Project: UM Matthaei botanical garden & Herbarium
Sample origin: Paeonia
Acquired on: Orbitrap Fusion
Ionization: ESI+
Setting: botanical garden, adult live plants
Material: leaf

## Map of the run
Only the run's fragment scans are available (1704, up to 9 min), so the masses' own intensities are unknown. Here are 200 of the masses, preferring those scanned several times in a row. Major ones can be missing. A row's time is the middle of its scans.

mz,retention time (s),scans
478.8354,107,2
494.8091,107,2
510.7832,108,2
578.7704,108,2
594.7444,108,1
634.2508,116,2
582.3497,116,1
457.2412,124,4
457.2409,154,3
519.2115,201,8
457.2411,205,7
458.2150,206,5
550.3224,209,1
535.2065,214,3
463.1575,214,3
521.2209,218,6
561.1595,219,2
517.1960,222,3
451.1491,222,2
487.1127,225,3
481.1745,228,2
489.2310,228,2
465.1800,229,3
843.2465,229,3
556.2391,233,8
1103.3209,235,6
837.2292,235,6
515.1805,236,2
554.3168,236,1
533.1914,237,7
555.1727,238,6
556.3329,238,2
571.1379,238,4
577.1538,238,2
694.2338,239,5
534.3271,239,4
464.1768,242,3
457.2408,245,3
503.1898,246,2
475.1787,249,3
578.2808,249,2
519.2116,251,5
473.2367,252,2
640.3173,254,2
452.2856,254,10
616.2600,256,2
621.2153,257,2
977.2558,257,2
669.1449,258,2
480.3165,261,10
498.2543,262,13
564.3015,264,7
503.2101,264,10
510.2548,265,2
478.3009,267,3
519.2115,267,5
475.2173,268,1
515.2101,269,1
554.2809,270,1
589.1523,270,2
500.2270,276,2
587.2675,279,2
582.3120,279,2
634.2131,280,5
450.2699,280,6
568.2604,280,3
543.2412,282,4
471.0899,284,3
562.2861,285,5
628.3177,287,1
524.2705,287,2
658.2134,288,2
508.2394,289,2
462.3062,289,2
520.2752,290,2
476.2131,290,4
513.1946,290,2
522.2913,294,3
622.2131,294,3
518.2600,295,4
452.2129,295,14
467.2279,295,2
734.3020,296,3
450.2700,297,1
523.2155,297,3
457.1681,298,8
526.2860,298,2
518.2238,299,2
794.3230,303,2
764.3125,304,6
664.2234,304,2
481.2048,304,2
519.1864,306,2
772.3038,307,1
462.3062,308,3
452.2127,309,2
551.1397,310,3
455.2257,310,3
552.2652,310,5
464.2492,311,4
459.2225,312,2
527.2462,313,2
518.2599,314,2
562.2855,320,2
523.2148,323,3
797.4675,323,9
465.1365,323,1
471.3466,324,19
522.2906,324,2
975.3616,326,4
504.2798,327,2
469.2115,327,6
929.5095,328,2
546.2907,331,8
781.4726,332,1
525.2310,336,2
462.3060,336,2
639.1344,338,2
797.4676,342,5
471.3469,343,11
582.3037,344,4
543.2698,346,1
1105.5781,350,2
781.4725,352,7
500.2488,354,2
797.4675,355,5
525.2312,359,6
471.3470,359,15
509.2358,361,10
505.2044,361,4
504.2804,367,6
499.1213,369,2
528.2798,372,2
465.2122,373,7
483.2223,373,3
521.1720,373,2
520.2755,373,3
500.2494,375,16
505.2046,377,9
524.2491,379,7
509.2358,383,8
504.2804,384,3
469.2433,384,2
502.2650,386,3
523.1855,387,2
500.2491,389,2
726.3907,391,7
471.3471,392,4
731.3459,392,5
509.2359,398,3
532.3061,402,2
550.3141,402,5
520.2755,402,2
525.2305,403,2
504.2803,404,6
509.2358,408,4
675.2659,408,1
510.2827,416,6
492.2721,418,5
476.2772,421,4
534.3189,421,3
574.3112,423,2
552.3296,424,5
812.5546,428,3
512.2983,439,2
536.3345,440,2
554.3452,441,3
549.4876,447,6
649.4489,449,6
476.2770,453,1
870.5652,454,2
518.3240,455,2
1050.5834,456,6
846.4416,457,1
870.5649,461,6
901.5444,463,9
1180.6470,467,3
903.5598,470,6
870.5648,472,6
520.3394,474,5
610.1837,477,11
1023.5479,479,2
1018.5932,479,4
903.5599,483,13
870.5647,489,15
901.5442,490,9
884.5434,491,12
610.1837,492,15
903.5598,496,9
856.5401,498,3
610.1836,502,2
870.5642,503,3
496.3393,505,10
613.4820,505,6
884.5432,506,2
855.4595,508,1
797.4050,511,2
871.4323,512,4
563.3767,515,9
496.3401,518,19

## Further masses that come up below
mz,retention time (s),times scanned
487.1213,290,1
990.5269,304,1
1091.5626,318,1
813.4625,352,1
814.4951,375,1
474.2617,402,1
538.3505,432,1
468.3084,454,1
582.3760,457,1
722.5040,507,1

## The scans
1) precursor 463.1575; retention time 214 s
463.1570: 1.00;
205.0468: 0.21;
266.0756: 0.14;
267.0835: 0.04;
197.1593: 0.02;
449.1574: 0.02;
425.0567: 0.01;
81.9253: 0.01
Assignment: [M+Na]+ of C21H28O10; best candidate, uncertain: COc1cc(C(O)C(CO)Oc2c(OC)cc(C(O)C(O)CO)cc2OC)ccc1O. Estimated probability 0.60.
Fragment ions:
205.0468: C9H10NaO4+
266.0756: C11H15NaO6+•
267.0835: C11H16NaO6+
463.1570: C21H28NaO10+ (precursor)
Structure candidates for C21H28O10 [M+Na]+, most likely first:
COc1cc(C(O)C(CO)Oc2c(OC)cc(C(O)C(O)CO)cc2OC)ccc1O, p=60%
something else, p=40%

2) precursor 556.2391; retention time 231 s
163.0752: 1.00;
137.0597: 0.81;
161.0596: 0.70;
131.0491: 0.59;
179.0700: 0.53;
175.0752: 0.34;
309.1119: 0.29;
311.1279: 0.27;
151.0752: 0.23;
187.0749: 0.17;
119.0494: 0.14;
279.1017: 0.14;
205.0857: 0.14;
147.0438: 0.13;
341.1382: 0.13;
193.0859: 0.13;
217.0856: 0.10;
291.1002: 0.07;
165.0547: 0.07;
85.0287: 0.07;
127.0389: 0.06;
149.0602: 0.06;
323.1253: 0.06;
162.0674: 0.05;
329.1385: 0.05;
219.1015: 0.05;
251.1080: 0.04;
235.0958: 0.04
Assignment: [M+NH4]+ of C26H34O12; a weak lead is COc1cc(C(OC2OC(CO)C(O)C(O)C2O)C(CO)Oc2ccc(C=CCO)cc2OC)ccc1O or something close to it. Estimated probability 0.53.
Fragment ions:
85.0287: C4H5O2+
119.0494: C8H7O+
127.0389: C6H7O3+
131.0491: C9H7O+
137.0597: C8H9O2+
147.0438: C9H7O2+
149.0602: C9H9O2+
151.0752: C9H11O2+
161.0596: C10H9O2+
163.0752: C10H11O2+
165.0547: C9H9O3+
175.0752: C11H11O2+
179.0700: C10H11O3+
187.0749: C12H11O2+
193.0859: C11H13O3+
205.0857: C12H13O3+
217.0856: C13H13O3+
219.1015: C13H15O3+
235.0958: C13H15O4+
279.1017: C18H15O3+
329.1385: C19H21O5+

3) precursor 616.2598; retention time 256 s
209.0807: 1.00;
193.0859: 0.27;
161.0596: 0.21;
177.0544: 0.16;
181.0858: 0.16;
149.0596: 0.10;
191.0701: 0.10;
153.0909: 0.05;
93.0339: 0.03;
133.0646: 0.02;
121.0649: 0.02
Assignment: [M+NH4]+ of C28H38O14; a weak lead is COc1cc(C=CCO)cc(OC)c1OC(CO)C(O)c1cc(OC)c(OC2OC(CO)C(O)C(O)C2O)c(OC)c1 or something close to it. Estimated probability 0.52. Likely class: Lignan glycosides.
Fragment ions:
149.0596: C9H9O2+
153.0909: C9H13O2+
161.0596: C10H9O2+
177.0544: C10H9O3+
181.0858: C10H13O3+
191.0701: C11H11O3+
193.0859: C11H13O3+
209.0807: C11H13O4+
Structure candidates for C28H38O14 [M+NH4]+, most likely first:
COc1cc(C=CCO)cc(OC)c1OC(CO)C(O)c1cc(OC)c(OC2OC(CO)C(O)C(O)C2O)c(OC)c1, p=11%
COc1cc(C(O)C(COC2OC(CO)C(O)C(O)C2O)Oc2c(OC)cc(C=CCO)cc2OC)cc(OC)c1O, p=9%
COc1cc(C(O)C(CO)Oc2c(OC)cc(C=CCOC3OC(CO)C(O)C(O)C3O)cc2OC)cc(OC)c1O, p=4%
COc1cc(C(O)C(COC2C(O)OC(CO)C(O)C2O)Oc2c(OC)cc(C=CCO)cc2OC)cc(OC)c1O, p=3%
something else, p=73%

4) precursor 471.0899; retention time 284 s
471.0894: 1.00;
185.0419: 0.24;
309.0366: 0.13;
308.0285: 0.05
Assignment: Likely Kaempferol-3-O-glucoside, O=c1c(OC2OC(CO)C(O)C(O)C2O)c(-c2ccc(O)cc2)oc2cc(O)cc(O)c12 or a close isomer (C21H20O11, [M+Na]+). Estimated probability 0.81. Likely class: Flavonoids.
Fragment ions:
185.0419: C6H10NaO5+
308.0285: C15H9NaO6+•
309.0366: C15H10NaO6+
471.0894: C21H20NaO11+ (precursor)

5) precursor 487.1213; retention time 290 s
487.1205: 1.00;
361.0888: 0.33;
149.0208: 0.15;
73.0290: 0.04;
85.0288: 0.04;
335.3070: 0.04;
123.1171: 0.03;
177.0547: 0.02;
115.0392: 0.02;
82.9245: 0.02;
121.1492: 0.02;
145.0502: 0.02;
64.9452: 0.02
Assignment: [M+Na]+ of C22H24O11; a weak lead is COc1cc(C=CC(=O)OCC2OC(Oc3c(C)occc3=O)C(O)C(O)C2O)ccc1O or something close to it. Estimated probability 0.60. Likely class: Cinnamic acids and derivatives.
Fragment ions:
73.0290: C3H5O2+
85.0288: C4H5O2+
115.0392: C5H7O3+
123.1171: C9H15+
145.0502: C6H9O4+
149.0208: C6H6NaO3+
177.0547: C10H9O3+
361.0888: C16H18NaO8+
487.1205: C22H24NaO11+ (precursor)

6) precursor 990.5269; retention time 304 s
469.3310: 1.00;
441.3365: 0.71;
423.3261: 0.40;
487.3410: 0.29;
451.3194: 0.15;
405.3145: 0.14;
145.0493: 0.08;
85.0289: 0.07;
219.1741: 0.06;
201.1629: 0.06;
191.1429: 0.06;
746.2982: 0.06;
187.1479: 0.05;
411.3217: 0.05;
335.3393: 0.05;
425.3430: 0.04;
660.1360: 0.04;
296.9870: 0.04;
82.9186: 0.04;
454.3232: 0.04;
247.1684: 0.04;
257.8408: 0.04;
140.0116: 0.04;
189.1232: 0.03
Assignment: [M+NH4]+ of C48H76O20; a weak lead is CC1(C)CCC2(C(=O)OC3OC(CO)C(O)C(O)C3O)CCC3(C)C(=CCC4C5(C)CC(O)C(OC6OC(CO)C(O)C(O)C6OC6OC(CO)C(O)C(O)C6O)C(C)(C=O)C5CCC43C)C2C1 or something close to it. Estimated probability 0.53. Likely class: Prenol lipids.
Fragment ions:
85.0289: C4H5O2+
145.0493: C6H9O4+
187.1479: C14H19+
191.1429: C13H19O+
219.1741: C15H23O+
405.3145: C29H41O+
423.3261: C29H43O2+
425.3430: C29H45O2+
441.3365: C29H45O3+
469.3310: C30H45O4+
487.3410: C30H47O5+
Structure candidates for C48H76O20 [M+NH4]+, most likely first:
CC1(C)CCC2(C(=O)OC3OC(CO)C(O)C(O)C3O)CCC3(C)C(=CCC4C5(C)CC(O)C(OC6OC(CO)C(O)C(O)C6OC6OC(CO)C(O)C(O)C6O)C(C)(C=O)C5CCC43C)C2C1, p=17%
C=C(C(=O)O)C1CCC2(C)C(CC=C3C4CC(C)(C)CCC4(C(=O)OC4OC(COC5OC(CO)C(O)C(O)C5O)C(O)C(OC5OC(CO)C(O)C(O)C5O)C4O)CCC32C)C1(C)CCCO, p=12%
C=C(C(=O)O)C1CCC2(C)C(CC=C3C4CC(C)(C)CCC4(C(=O)OC4OC(COC5OC(CO)C(O)C(OC6OC(CO)C(O)C(O)C6O)C5O)C(O)C(O)C4O)CCC32C)C1(C)CCCO, p=4%
something else, p=67%

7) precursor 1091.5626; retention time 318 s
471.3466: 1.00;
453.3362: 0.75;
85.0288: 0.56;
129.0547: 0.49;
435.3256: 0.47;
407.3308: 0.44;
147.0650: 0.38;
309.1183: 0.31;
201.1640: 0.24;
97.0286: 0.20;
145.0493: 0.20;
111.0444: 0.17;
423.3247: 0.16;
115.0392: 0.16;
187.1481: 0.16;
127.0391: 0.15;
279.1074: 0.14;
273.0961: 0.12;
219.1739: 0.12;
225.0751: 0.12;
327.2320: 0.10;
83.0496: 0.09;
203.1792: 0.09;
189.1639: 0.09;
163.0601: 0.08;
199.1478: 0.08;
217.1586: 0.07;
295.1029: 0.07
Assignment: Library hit: CC1OC(OC2C(OC(=O)C34CCC(C)(C)CC3C3=CCC5C6(C)CC(O)C(OC7OC(CO)C(O)C(O)C7O)C(C)(CO)C6CCC5(C)C3(C)CC4)OC(CO)C(O)C2O)C(O)C(O)C1OC1OCC(O)C(O)C1O; C53H86O23; [M+H]+. Isomers are not excluded. Belongs to Lipids and lipid-like molecules / Prenol lipids.
Fragment ions:
83.0496: C5H7O+
85.0288: C4H5O2+
97.0286: C5H5O2+
111.0444: C6H7O2+
115.0392: C5H7O3+
127.0391: C6H7O3+
129.0547: C6H9O3+
145.0493: C6H9O4+
147.0650: C6H11O4+
187.1481: C14H19+
201.1640: C15H21+
203.1792: C15H23+
219.1739: C15H23O+
225.0751: C11H13O5+
279.1074: C11H19O8+
309.1183: C12H21O9+
407.3308: C29H43O+
435.3256: C30H43O2+
453.3362: C30H45O3+
471.3466: C30H47O4+

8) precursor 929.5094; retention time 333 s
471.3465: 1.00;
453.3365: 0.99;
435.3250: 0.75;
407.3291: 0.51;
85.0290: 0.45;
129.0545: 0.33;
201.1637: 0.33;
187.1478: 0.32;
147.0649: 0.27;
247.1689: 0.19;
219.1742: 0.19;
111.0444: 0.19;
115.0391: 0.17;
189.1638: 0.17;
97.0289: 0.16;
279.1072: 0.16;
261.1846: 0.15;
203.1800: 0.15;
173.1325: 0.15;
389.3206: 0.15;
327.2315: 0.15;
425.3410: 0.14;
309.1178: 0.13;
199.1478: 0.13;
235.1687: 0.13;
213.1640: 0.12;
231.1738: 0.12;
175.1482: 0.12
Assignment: [M+H]+ of C47H76O18; a weak lead is CC1OC(OC2C(OC(=O)C34CCC(C)(C)CC3C3=CCC5C6(C)CC(O)C(OC7OCC(O)C(O)C7O)C(C)(CO)C6CCC5(C)C3(C)CC4)OC(CO)C(O)C2O)C(O)C(O)C1O or something close to it. Estimated probability 0.52. Likely class: Prenol lipids.
Fragment ions:
85.0290: C4H5O2+
97.0289: C5H5O2+
111.0444: C6H7O2+
115.0391: C5H7O3+
129.0545: C6H9O3+
147.0649: C6H11O4+
173.1325: C13H17+
175.1482: C13H19+
187.1478: C14H19+
189.1638: C14H21+
199.1478: C15H19+
201.1637: C15H21+
203.1800: C15H23+
213.1640: C16H21+
219.1742: C15H23O+
231.1738: C16H23O+
235.1687: C15H23O2+
247.1689: C16H23O2+
261.1846: C17H25O2+
279.1072: C11H19O8+
309.1178: C12H21O9+
327.2315: C22H31O2+
389.3206: C29H41+
425.3410: C29H45O2+
435.3250: C30H43O2+
453.3365: C30H45O3+
471.3465: C30H47O4+

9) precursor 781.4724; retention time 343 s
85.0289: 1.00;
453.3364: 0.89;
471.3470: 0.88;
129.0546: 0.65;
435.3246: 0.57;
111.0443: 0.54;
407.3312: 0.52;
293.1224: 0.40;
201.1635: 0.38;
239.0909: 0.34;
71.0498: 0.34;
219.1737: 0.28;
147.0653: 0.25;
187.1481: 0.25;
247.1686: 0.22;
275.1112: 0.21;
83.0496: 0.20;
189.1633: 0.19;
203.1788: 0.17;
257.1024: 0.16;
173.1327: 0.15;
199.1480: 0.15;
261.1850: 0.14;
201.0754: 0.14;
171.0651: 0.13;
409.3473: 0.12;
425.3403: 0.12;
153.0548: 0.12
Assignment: [M+H]+ of C42H68O13; a weak lead is CC1OC(OC2CCC3(C)C(CCC4(C)C3CC=C3C5CC(C)(C)CCC5(C(=O)O)CCC34C)C2(C)CO)C(OC2OC(CO)C(O)C(O)C2O)C(O)C1O or something close to it. Estimated probability 0.50.
Fragment ions:
71.0498: C4H7O+
83.0496: C5H7O+
85.0289: C4H5O2+
111.0443: C6H7O2+
129.0546: C6H9O3+
147.0653: C6H11O4+
153.0548: C8H9O3+
171.0651: C8H11O4+
173.1327: C13H17+
187.1481: C14H19+
189.1633: C14H21+
199.1480: C15H19+
201.0754: C9H13O5+
201.1635: C15H21+
203.1788: C15H23+
219.1737: C15H23O+
239.0909: C12H15O5+
247.1686: C16H23O2+
257.1024: C12H17O6+
261.1850: C17H25O2+
293.1224: C12H21O8+
407.3312: C29H43O+
409.3473: C29H45O+
453.3364: C30H45O3+
471.3470: C30H47O4+

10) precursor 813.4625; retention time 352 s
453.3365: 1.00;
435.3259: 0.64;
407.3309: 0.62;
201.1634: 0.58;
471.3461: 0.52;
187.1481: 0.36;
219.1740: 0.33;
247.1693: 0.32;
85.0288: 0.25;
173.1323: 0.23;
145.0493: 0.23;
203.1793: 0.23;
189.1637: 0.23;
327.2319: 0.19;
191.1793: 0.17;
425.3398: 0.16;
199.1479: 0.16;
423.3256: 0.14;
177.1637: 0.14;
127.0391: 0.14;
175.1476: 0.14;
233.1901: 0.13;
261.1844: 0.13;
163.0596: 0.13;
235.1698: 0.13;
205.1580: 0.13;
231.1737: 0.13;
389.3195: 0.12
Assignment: Likely 3-Glu-28-Glu-Bayogenin (NMR), CC1(C)CCC2(C(=O)OC3OC(CO)C(O)C(O)C3O)CCC3(C)C(=CCC4C5(C)CC(O)C(OC6OC(CO)C(O)C(O)C6O)C(C)(CO)C5CCC43C)C2C1 or a close isomer (C42H68O15, [M+H]+). Estimated probability 0.87. Likely class: Prenol lipids.
Fragment ions:
85.0288: C4H5O2+
127.0391: C6H7O3+
145.0493: C6H9O4+
163.0596: C6H11O5+
173.1323: C13H17+
175.1476: C13H19+
177.1637: C13H21+
187.1481: C14H19+
189.1637: C14H21+
191.1793: C14H23+
199.1479: C15H19+
201.1634: C15H21+
203.1793: C15H23+
205.1580: C14H21O+
219.1740: C15H23O+
231.1737: C16H23O+
233.1901: C16H25O+
235.1698: C15H23O2+
247.1693: C16H23O2+
261.1844: C17H25O2+
327.2319: C22H31O2+
389.3195: C29H41+
407.3309: C29H43O+
423.3256: C29H43O2+
435.3259: C30H43O2+
453.3365: C30H45O3+
471.3461: C30H47O4+

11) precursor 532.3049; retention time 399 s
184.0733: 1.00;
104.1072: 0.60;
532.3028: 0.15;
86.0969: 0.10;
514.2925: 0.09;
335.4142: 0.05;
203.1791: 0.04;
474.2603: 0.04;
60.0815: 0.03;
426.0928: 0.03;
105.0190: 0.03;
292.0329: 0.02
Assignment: Likely the lipid PC 18:3 (C26H46NO8P, [M+H]+). Estimated probability 0.74.
Fragment ions:
86.0969: C5H12N+
104.1072: C5H14NO+
184.0733: C5H15NO4P+
514.2925: C26H45NO7P+ (loss of H2O)
532.3028: C26H47NO8P+ (precursor)

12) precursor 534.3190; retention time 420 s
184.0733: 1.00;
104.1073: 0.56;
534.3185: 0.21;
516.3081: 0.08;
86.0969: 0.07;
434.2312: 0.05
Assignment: Likely the lipid PC 18:2 (C26H48NO8P, [M+H]+). Estimated probability 0.88.
Fragment ions:
86.0969: C5H12N+
104.1073: C5H14NO+
184.0733: C5H15NO4P+
434.2312: C20H37NO7P+
516.3081: C26H47NO7P+ (loss of H2O)
534.3185: C26H49NO8P+ (precursor)

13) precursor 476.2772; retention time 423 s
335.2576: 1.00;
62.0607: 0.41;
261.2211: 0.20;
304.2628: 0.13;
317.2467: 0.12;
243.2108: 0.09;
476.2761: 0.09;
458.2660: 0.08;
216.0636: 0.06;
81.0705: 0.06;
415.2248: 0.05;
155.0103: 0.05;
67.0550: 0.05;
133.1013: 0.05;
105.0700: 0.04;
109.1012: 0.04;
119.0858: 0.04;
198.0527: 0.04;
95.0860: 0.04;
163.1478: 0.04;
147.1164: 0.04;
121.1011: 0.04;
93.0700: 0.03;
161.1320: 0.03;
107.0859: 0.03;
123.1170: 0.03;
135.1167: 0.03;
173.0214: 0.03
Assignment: Fragments are those of a lysophosphatidylethanolamine. Mass fits LPE 18:3, C23H42NO7P, as [M+H]+.
Fragment ions:
62.0607: C2H8NO+
67.0550: C5H7+
81.0705: C6H9+
95.0860: C7H11+
105.0700: C8H9+
109.1012: C8H13+
119.0858: C9H11+
133.1013: C10H13+
155.0103: C3H8O5P+
198.0527: C5H13NO5P+
216.0636: C5H15NO6P+
243.2108: C18H27+
261.2211: C18H29O+
304.2628: C20H34NO+
335.2576: C21H35O3+
415.2248: C21H36O6P+ (loss of C2H7NO)
458.2660: C23H41NO6P+ (loss of H2O)
476.2761: C23H43NO7P+ (precursor)

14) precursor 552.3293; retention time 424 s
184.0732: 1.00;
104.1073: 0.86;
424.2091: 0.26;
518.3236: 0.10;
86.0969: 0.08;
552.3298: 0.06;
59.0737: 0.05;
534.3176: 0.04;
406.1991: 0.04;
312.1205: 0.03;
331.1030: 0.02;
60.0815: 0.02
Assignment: A weak lead: LPC 18:2;O2, C26H50NO9P, [M+H]+. Estimated probability 0.91.
Fragment ions:
86.0969: C5H12N+
104.1073: C5H14NO+
184.0732: C5H15NO4P+
406.1991: C18H33NO7P+
424.2091: C18H35NO8P+
552.3298: C26H51NO9P+ (precursor)

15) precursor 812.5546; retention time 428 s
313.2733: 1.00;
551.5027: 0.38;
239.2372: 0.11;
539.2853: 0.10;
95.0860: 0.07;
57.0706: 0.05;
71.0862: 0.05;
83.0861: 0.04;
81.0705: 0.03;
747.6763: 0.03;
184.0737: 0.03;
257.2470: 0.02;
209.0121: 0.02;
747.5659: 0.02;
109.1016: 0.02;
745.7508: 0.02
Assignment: Fragments are those of a sulfoquinovosyldiacylglycerol. Mass fits SQDG 16:0_16:0, C41H78O12S, as [M+NH4]+. Branching and the place of the chain on the backbone are not determined.
Fragment ions:
57.0706: C4H9+
71.0862: C5H11+
95.0860: C7H11+
239.2372: C16H31O+
313.2733: C19H37O3+
551.5027: C35H67O4+

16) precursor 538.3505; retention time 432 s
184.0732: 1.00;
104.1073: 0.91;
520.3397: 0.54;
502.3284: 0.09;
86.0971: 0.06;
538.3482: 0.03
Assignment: [M+H]+ of LPC 18:1;O, C26H52NO8P. Estimated probability 0.90.
Fragment ions:
86.0971: C5H12N+
104.1073: C5H14NO+
184.0732: C5H15NO4P+
502.3284: C26H49NO6P+ (loss of 2 H2O)
520.3397: C26H51NO7P+ (loss of H2O)
538.3482: C26H53NO8P+ (precursor)

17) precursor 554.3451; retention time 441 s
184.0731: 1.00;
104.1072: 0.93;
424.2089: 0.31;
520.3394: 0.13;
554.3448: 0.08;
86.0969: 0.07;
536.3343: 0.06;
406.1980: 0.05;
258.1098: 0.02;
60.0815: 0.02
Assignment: A weak lead: PC 18:0;O, C26H52NO9P, [M+H]+. Estimated probability 0.90.
Fragment ions:
86.0969: C5H12N+
104.1072: C5H14NO+
184.0731: C5H15NO4P+
424.2089: C18H35NO8P+
536.3343: C26H51NO8P+ (loss of H2O)
554.3448: C26H53NO9P+ (precursor)

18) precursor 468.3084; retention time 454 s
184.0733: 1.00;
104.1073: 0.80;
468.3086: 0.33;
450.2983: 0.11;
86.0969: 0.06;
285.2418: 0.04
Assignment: lysophosphatidylcholine; LPC 14:0; C22H46NO7P; [M+H]+.
Fragment ions:
86.0969: C5H12N+
104.1073: C5H14NO+
184.0733: C5H15NO4P+
285.2418: C17H33O3+
450.2983: C22H45NO6P+ (loss of H2O)
468.3086: C22H47NO7P+ (precursor)

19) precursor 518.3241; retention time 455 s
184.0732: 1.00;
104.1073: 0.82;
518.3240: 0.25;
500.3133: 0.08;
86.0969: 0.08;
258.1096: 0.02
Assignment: LPC 18:3, C26H48NO7P, [M+H]+; lysophosphatidylcholine by its class-specific fragments.
Fragment ions:
86.0969: C5H12N+
104.1073: C5H14NO+
184.0732: C5H15NO4P+
500.3133: C26H47NO6P+ (loss of H2O)
518.3240: C26H49NO7P+ (precursor)

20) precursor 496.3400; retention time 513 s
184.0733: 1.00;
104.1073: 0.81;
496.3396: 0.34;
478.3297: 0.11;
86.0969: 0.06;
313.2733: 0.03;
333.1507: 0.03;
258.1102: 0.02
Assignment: Fragments are those of a lysophosphatidylcholine. Mass fits LPC 16:0, C24H50NO7P, as [M+H]+. The spectrum gives chain length, not branching or attachment site.
Fragment ions:
86.0969: C5H12N+
104.1073: C5H14NO+
184.0733: C5H15NO4P+
478.3297: C24H49NO6P+ (loss of H2O)
496.3396: C24H51NO7P+ (precursor)

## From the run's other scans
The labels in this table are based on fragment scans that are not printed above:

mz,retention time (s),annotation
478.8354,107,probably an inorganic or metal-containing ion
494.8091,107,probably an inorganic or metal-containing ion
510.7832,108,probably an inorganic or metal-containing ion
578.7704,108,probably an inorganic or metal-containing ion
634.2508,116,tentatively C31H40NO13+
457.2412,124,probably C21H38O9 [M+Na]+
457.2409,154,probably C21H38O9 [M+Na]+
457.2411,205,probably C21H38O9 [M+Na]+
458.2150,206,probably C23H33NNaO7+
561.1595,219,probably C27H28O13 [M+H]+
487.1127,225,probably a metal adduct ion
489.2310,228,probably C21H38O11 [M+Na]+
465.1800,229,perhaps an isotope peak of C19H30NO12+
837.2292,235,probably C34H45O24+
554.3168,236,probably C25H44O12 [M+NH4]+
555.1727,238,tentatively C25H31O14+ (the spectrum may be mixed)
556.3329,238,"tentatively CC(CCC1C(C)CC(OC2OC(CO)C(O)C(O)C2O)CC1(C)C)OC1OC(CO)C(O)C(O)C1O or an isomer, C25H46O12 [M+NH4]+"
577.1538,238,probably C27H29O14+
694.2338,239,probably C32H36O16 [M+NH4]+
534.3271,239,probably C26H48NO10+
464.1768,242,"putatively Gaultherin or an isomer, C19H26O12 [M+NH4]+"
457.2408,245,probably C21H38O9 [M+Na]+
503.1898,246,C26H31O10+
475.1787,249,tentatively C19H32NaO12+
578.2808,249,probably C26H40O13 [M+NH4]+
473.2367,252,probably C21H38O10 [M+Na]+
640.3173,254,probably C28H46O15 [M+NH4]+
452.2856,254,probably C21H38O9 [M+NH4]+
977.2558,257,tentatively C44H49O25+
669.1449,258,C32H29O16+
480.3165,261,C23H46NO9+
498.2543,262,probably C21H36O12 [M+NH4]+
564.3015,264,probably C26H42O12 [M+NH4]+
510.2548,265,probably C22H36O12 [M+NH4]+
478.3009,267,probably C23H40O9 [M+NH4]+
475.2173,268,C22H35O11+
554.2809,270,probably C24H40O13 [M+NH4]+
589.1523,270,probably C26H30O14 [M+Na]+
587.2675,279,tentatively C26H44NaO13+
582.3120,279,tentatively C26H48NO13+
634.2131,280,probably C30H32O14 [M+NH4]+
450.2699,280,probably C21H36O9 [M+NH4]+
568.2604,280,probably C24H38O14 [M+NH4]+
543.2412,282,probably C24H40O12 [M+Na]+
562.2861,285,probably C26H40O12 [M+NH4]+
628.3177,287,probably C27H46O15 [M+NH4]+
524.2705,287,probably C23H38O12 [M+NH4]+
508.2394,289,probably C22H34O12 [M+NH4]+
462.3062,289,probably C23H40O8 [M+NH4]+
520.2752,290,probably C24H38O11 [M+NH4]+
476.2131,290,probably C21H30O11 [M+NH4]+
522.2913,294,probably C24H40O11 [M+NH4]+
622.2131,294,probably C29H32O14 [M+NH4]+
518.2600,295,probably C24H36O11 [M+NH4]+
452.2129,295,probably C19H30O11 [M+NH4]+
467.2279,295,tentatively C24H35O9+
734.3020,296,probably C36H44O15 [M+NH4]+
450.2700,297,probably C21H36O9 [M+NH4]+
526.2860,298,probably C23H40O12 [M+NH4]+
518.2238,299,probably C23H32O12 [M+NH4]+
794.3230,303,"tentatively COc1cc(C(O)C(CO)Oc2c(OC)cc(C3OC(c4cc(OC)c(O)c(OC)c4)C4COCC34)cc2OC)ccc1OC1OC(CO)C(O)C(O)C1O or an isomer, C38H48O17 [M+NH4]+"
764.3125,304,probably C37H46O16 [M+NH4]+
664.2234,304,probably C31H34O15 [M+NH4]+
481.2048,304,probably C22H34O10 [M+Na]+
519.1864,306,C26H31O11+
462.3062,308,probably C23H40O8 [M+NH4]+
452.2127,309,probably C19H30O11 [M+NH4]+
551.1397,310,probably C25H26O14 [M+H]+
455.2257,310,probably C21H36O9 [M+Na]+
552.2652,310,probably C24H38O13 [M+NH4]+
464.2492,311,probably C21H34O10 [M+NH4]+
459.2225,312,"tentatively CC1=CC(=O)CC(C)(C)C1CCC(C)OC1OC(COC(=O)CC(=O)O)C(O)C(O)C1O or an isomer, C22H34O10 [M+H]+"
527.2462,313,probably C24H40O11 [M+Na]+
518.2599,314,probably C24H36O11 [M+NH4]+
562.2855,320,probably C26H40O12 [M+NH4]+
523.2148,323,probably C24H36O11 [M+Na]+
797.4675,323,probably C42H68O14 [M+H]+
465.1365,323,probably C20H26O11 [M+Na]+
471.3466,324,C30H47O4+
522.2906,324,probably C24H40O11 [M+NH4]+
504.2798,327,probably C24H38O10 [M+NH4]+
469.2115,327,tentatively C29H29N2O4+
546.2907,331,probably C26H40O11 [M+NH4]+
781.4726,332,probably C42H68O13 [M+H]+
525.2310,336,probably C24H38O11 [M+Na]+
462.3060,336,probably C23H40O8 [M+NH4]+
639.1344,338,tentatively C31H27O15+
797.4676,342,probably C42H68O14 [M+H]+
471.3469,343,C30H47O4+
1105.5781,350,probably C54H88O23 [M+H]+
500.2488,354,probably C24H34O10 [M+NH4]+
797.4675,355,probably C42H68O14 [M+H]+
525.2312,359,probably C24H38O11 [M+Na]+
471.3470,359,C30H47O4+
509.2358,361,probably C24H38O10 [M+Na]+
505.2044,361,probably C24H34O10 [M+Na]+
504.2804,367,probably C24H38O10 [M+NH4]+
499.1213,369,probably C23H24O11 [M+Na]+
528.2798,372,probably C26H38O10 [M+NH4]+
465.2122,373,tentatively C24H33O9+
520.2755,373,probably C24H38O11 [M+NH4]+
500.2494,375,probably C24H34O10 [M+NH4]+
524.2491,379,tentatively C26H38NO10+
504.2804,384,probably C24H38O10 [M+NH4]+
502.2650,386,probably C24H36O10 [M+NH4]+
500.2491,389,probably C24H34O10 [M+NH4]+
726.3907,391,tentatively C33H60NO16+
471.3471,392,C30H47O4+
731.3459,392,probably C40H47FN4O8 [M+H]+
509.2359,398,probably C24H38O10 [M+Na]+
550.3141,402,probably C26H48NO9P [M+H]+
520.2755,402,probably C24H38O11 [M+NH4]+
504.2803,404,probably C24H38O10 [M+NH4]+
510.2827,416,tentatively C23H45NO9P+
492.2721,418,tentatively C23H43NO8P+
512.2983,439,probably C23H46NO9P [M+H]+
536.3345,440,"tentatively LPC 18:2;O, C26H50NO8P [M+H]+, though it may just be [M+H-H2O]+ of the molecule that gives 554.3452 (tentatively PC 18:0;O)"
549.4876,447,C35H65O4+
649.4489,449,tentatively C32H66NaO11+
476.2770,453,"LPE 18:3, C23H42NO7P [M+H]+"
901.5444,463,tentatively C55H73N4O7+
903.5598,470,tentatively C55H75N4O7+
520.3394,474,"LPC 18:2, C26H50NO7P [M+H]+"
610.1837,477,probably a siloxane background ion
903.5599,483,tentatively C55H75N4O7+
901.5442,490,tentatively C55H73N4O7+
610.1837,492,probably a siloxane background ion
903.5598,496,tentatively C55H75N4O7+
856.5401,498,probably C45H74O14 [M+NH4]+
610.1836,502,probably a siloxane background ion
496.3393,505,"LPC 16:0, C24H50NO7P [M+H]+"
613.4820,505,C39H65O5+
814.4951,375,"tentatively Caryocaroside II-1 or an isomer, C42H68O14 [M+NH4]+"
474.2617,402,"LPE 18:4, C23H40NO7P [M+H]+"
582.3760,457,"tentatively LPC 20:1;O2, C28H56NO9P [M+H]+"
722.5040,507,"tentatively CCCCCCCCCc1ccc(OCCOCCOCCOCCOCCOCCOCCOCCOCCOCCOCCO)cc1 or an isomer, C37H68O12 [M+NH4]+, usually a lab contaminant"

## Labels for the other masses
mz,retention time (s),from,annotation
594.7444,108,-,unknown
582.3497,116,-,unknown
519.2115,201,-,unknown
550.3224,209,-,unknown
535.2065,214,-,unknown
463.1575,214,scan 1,"tentatively COc1cc(C(O)C(CO)Oc2c(OC)cc(C(O)C(O)CO)cc2OC)ccc1O, C21H28O10 [M+Na]+"
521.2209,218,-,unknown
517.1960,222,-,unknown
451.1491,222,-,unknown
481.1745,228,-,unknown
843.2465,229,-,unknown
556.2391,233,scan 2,"tentatively COc1cc(C(OC2OC(CO)C(O)C(O)C2O)C(CO)Oc2ccc(C=CCO)cc2OC)ccc1O or an isomer, C26H34O12 [M+NH4]+"
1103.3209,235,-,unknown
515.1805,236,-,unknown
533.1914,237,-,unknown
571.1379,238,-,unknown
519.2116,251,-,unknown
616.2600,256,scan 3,"tentatively COc1cc(C=CCO)cc(OC)c1OC(CO)C(O)c1cc(OC)c(OC2OC(CO)C(O)C(O)C2O)c(OC)c1 or an isomer, C28H38O14 [M+NH4]+"
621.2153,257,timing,probably [M+Na]+ of the molecule that gives 616.2600 (C28H38O14)
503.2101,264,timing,probably [M+Na]+ of the molecule that gives 498.2543 (C21H36O12)
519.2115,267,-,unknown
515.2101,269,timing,probably [M+Na]+ of the molecule that gives 510.2548 (C22H36O12)
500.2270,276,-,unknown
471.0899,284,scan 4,"likely Kaempferol-3-O-glucoside or an isomer, C21H20O11 [M+Na]+"
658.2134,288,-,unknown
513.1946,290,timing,probably [M+Na]+ of the molecule that gives 508.2394 (C22H34O12)
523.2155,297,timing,probably [M+Na]+ of the molecule that gives 518.2600 (C24H36O11)
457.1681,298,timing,probably [M+Na]+ of the molecule that gives 452.2129 (C19H30O11)
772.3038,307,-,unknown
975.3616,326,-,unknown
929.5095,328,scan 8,"tentatively CC1OC(OC2C(OC(=O)C34CCC(C)(C)CC3C3=CCC5C6(C)CC(O)C(OC7OCC(O)C(O)C7O)C(C)(CO)C6CCC5(C)C3(C)CC4)OC(CO)C(O)C2O)C(O)C(O)C1O or an isomer, C47H76O18 [M+H]+"
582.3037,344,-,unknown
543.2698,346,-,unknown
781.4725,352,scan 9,"tentatively CC1OC(OC2CCC3(C)C(CCC4(C)C3CC=C3C5CC(C)(C)CCC5(C(=O)O)CCC34C)C2(C)CO)C(OC2OC(CO)C(O)C(O)C2O)C(O)C1O or an isomer, C42H68O13 [M+H]+"
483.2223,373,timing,probably [M+H]+ of the molecule that gives 500.2494 (C24H34O10)
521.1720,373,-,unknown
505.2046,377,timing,probably [M+Na]+ of the molecule that gives 500.2494 (C24H34O10)
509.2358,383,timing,probably [M+Na]+ of the molecule that gives 504.2804 (C24H38O10)
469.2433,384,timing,probably [M+H-H2O]+ of the molecule that gives 504.2804 (C24H38O10)
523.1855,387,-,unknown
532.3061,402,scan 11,"likely PC 18:3, C26H46NO8P [M+H]+"
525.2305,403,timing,probably [M+Na]+ of the molecule that gives 520.2755 (C24H38O11)
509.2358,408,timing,probably [M+Na]+ of the molecule that gives 504.2803 (C24H38O10)
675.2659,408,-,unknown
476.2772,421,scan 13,"LPE 18:3, C23H42NO7P [M+H]+"
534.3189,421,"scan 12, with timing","likely PC 18:2, C26H48NO8P [M+H]+, though it may just be [M+H-H2O]+ of the molecule that gives 552.3296 (tentatively LPC 18:2;O2)"
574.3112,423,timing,probably [M+Na]+ of the molecule that gives 552.3296 (tentatively LPC 18:2;O2)
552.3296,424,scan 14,"tentatively LPC 18:2;O2, C26H50NO9P [M+H]+"
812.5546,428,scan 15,"SQDG 16:0_16:0, C41H78O12S [M+NH4]+"
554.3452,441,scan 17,"tentatively PC 18:0;O, C26H52NO9P [M+H]+"
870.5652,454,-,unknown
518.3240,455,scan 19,"LPC 18:3, C26H48NO7P [M+H]+"
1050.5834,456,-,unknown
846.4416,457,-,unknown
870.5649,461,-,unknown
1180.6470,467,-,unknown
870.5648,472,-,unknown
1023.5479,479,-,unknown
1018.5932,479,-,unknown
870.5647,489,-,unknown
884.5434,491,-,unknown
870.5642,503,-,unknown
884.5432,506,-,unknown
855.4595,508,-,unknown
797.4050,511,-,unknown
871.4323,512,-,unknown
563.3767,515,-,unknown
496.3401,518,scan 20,"LPC 16:0, C24H50NO7P [M+H]+"
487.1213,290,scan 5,"tentatively COc1cc(C=CC(=O)OCC2OC(Oc3c(C)occc3=O)C(O)C(O)C2O)ccc1O or an isomer, C22H24O11 [M+Na]+"
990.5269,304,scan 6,"tentatively CC1(C)CCC2(C(=O)OC3OC(CO)C(O)C(O)C3O)CCC3(C)C(=CCC4C5(C)CC(O)C(OC6OC(CO)C(O)C(O)C6OC6OC(CO)C(O)C(O)C6O)C(C)(C=O)C5CCC43C)C2C1 or an isomer, C48H76O20 [M+NH4]+"
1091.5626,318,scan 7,"putatively CC1OC(OC2C(OC(=O)C34CCC(C)(C)CC3C3=CCC5C6(C)CC(O)C(OC7OC(CO)C(O)C(O)C7O)C(C)(CO)C6CCC5(C)C3(C)CC4)OC(CO)C(O)C2O)C(O)C(O)C1OC1OCC(O)C(O)C1O or an isomer, C53H86O23 [M+H]+"
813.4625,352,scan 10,"likely 3-Glu-28-Glu-Bayogenin (NMR) or an isomer, C42H68O15 [M+H]+"
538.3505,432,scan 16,"LPC 18:1;O, C26H52NO8P [M+H]+"
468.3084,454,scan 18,"LPC 14:0, C22H46NO7P [M+H]+"

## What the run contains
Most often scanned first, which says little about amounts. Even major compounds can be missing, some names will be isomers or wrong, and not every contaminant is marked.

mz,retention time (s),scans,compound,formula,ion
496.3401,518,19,LPC 16:0,C24H50NO7P,[M+H]+
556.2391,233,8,tentatively COc1cc(C(OC2OC(CO)C(O)C(O)C2O)C(CO)Oc2ccc(C=CCO)cc2OC)ccc1O or an isomer,C26H34O12,[M+NH4]+
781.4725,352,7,tentatively CC1OC(OC2CCC3(C)C(CCC4(C)C3CC=C3C5CC(C)(C)CCC5(C(=O)O)CCC34C)C2(C)CO)C(OC2OC(CO)C(O)C(O)C2O)C(O)C1O or an isomer,C42H68O13,[M+H]+
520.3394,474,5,LPC 18:2,C26H50NO7P,[M+H]+
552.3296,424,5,tentatively LPC 18:2;O2,C26H50NO9P,[M+H]+
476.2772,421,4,LPE 18:3,C23H42NO7P,[M+H]+
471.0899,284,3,likely Kaempferol-3-O-glucoside or an isomer,C21H20O11,[M+Na]+
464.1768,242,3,putatively Gaultherin or an isomer,C19H26O12,[M+NH4]+
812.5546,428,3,SQDG 16:0_16:0,C41H78O12S,[M+NH4]+
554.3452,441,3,tentatively PC 18:0;O,C26H52NO9P,[M+H]+
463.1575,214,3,tentatively COc1cc(C(O)C(CO)Oc2c(OC)cc(C(O)C(O)CO)cc2OC)ccc1O,C21H28O10,[M+Na]+
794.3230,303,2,tentatively COc1cc(C(O)C(CO)Oc2c(OC)cc(C3OC(c4cc(OC)c(O)c(OC)c4)C4COCC34)cc2OC)ccc1OC1OC(CO)C(O)C(O)C1O or an isomer,C38H48O17,[M+NH4]+
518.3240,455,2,LPC 18:3,C26H48NO7P,[M+H]+
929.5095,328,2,tentatively CC1OC(OC2C(OC(=O)C34CCC(C)(C)CC3C3=CCC5C6(C)CC(O)C(OC7OCC(O)C(O)C7O)C(C)(CO)C6CCC5(C)C3(C)CC4)OC(CO)C(O)C2O)C(O)C(O)C1O or an isomer,C47H76O18,[M+H]+
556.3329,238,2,tentatively CC(CCC1C(C)CC(OC2OC(CO)C(O)C(O)C2O)CC1(C)C)OC1OC(CO)C(O)C(O)C1O or an isomer,C25H46O12,[M+NH4]+
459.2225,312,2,tentatively CC1=CC(=O)CC(C)(C)C1CCC(C)OC1OC(COC(=O)CC(=O)O)C(O)C(O)C1O or an isomer,C22H34O10,[M+H]+
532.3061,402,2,likely PC 18:3,C26H46NO8P,[M+H]+
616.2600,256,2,tentatively COc1cc(C=CCO)cc(OC)c1OC(CO)C(O)c1cc(OC)c(OC2OC(CO)C(O)C(O)C2O)c(OC)c1 or an isomer,C28H38O14,[M+NH4]+
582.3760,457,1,tentatively LPC 20:1;O2,C28H56NO9P,[M+H]+
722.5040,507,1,"tentatively CCCCCCCCCc1ccc(OCCOCCOCCOCCOCCOCCOCCOCCOCCOCCOCCO)cc1 or an isomer, usually a lab contaminant",C37H68O12,[M+NH4]+
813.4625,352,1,likely 3-Glu-28-Glu-Bayogenin (NMR) or an isomer,C42H68O15,[M+H]+
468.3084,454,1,LPC 14:0,C22H46NO7P,[M+H]+
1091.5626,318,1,putatively CC1OC(OC2C(OC(=O)C34CCC(C)(C)CC3C3=CCC5C6(C)CC(O)C(OC7OC(CO)C(O)C(O)C7O)C(C)(CO)C6CCC5(C)C3(C)CC4)OC(CO)C(O)C2O)C(O)C(O)C1OC1OCC(O)C(O)C1O or an isomer,C53H86O23,[M+H]+
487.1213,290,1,tentatively COc1cc(C=CC(=O)OCC2OC(Oc3c(C)occc3=O)C(O)C(O)C2O)ccc1O or an isomer,C22H24O11,[M+Na]+
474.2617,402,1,LPE 18:4,C23H40NO7P,[M+H]+
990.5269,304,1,tentatively CC1(C)CCC2(C(=O)OC3OC(CO)C(O)C(O)C3O)CCC3(C)C(=CCC4C5(C)CC(O)C(OC6OC(CO)C(O)C(O)C6OC6OC(CO)C(O)C(O)C6O)C(C)(C=O)C5CCC43C)C2C1 or an isomer,C48H76O20,[M+NH4]+
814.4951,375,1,tentatively Caryocaroside II-1 or an isomer,C42H68O14,[M+NH4]+
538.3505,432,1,LPC 18:1;O,C26H52NO8P,[M+H]+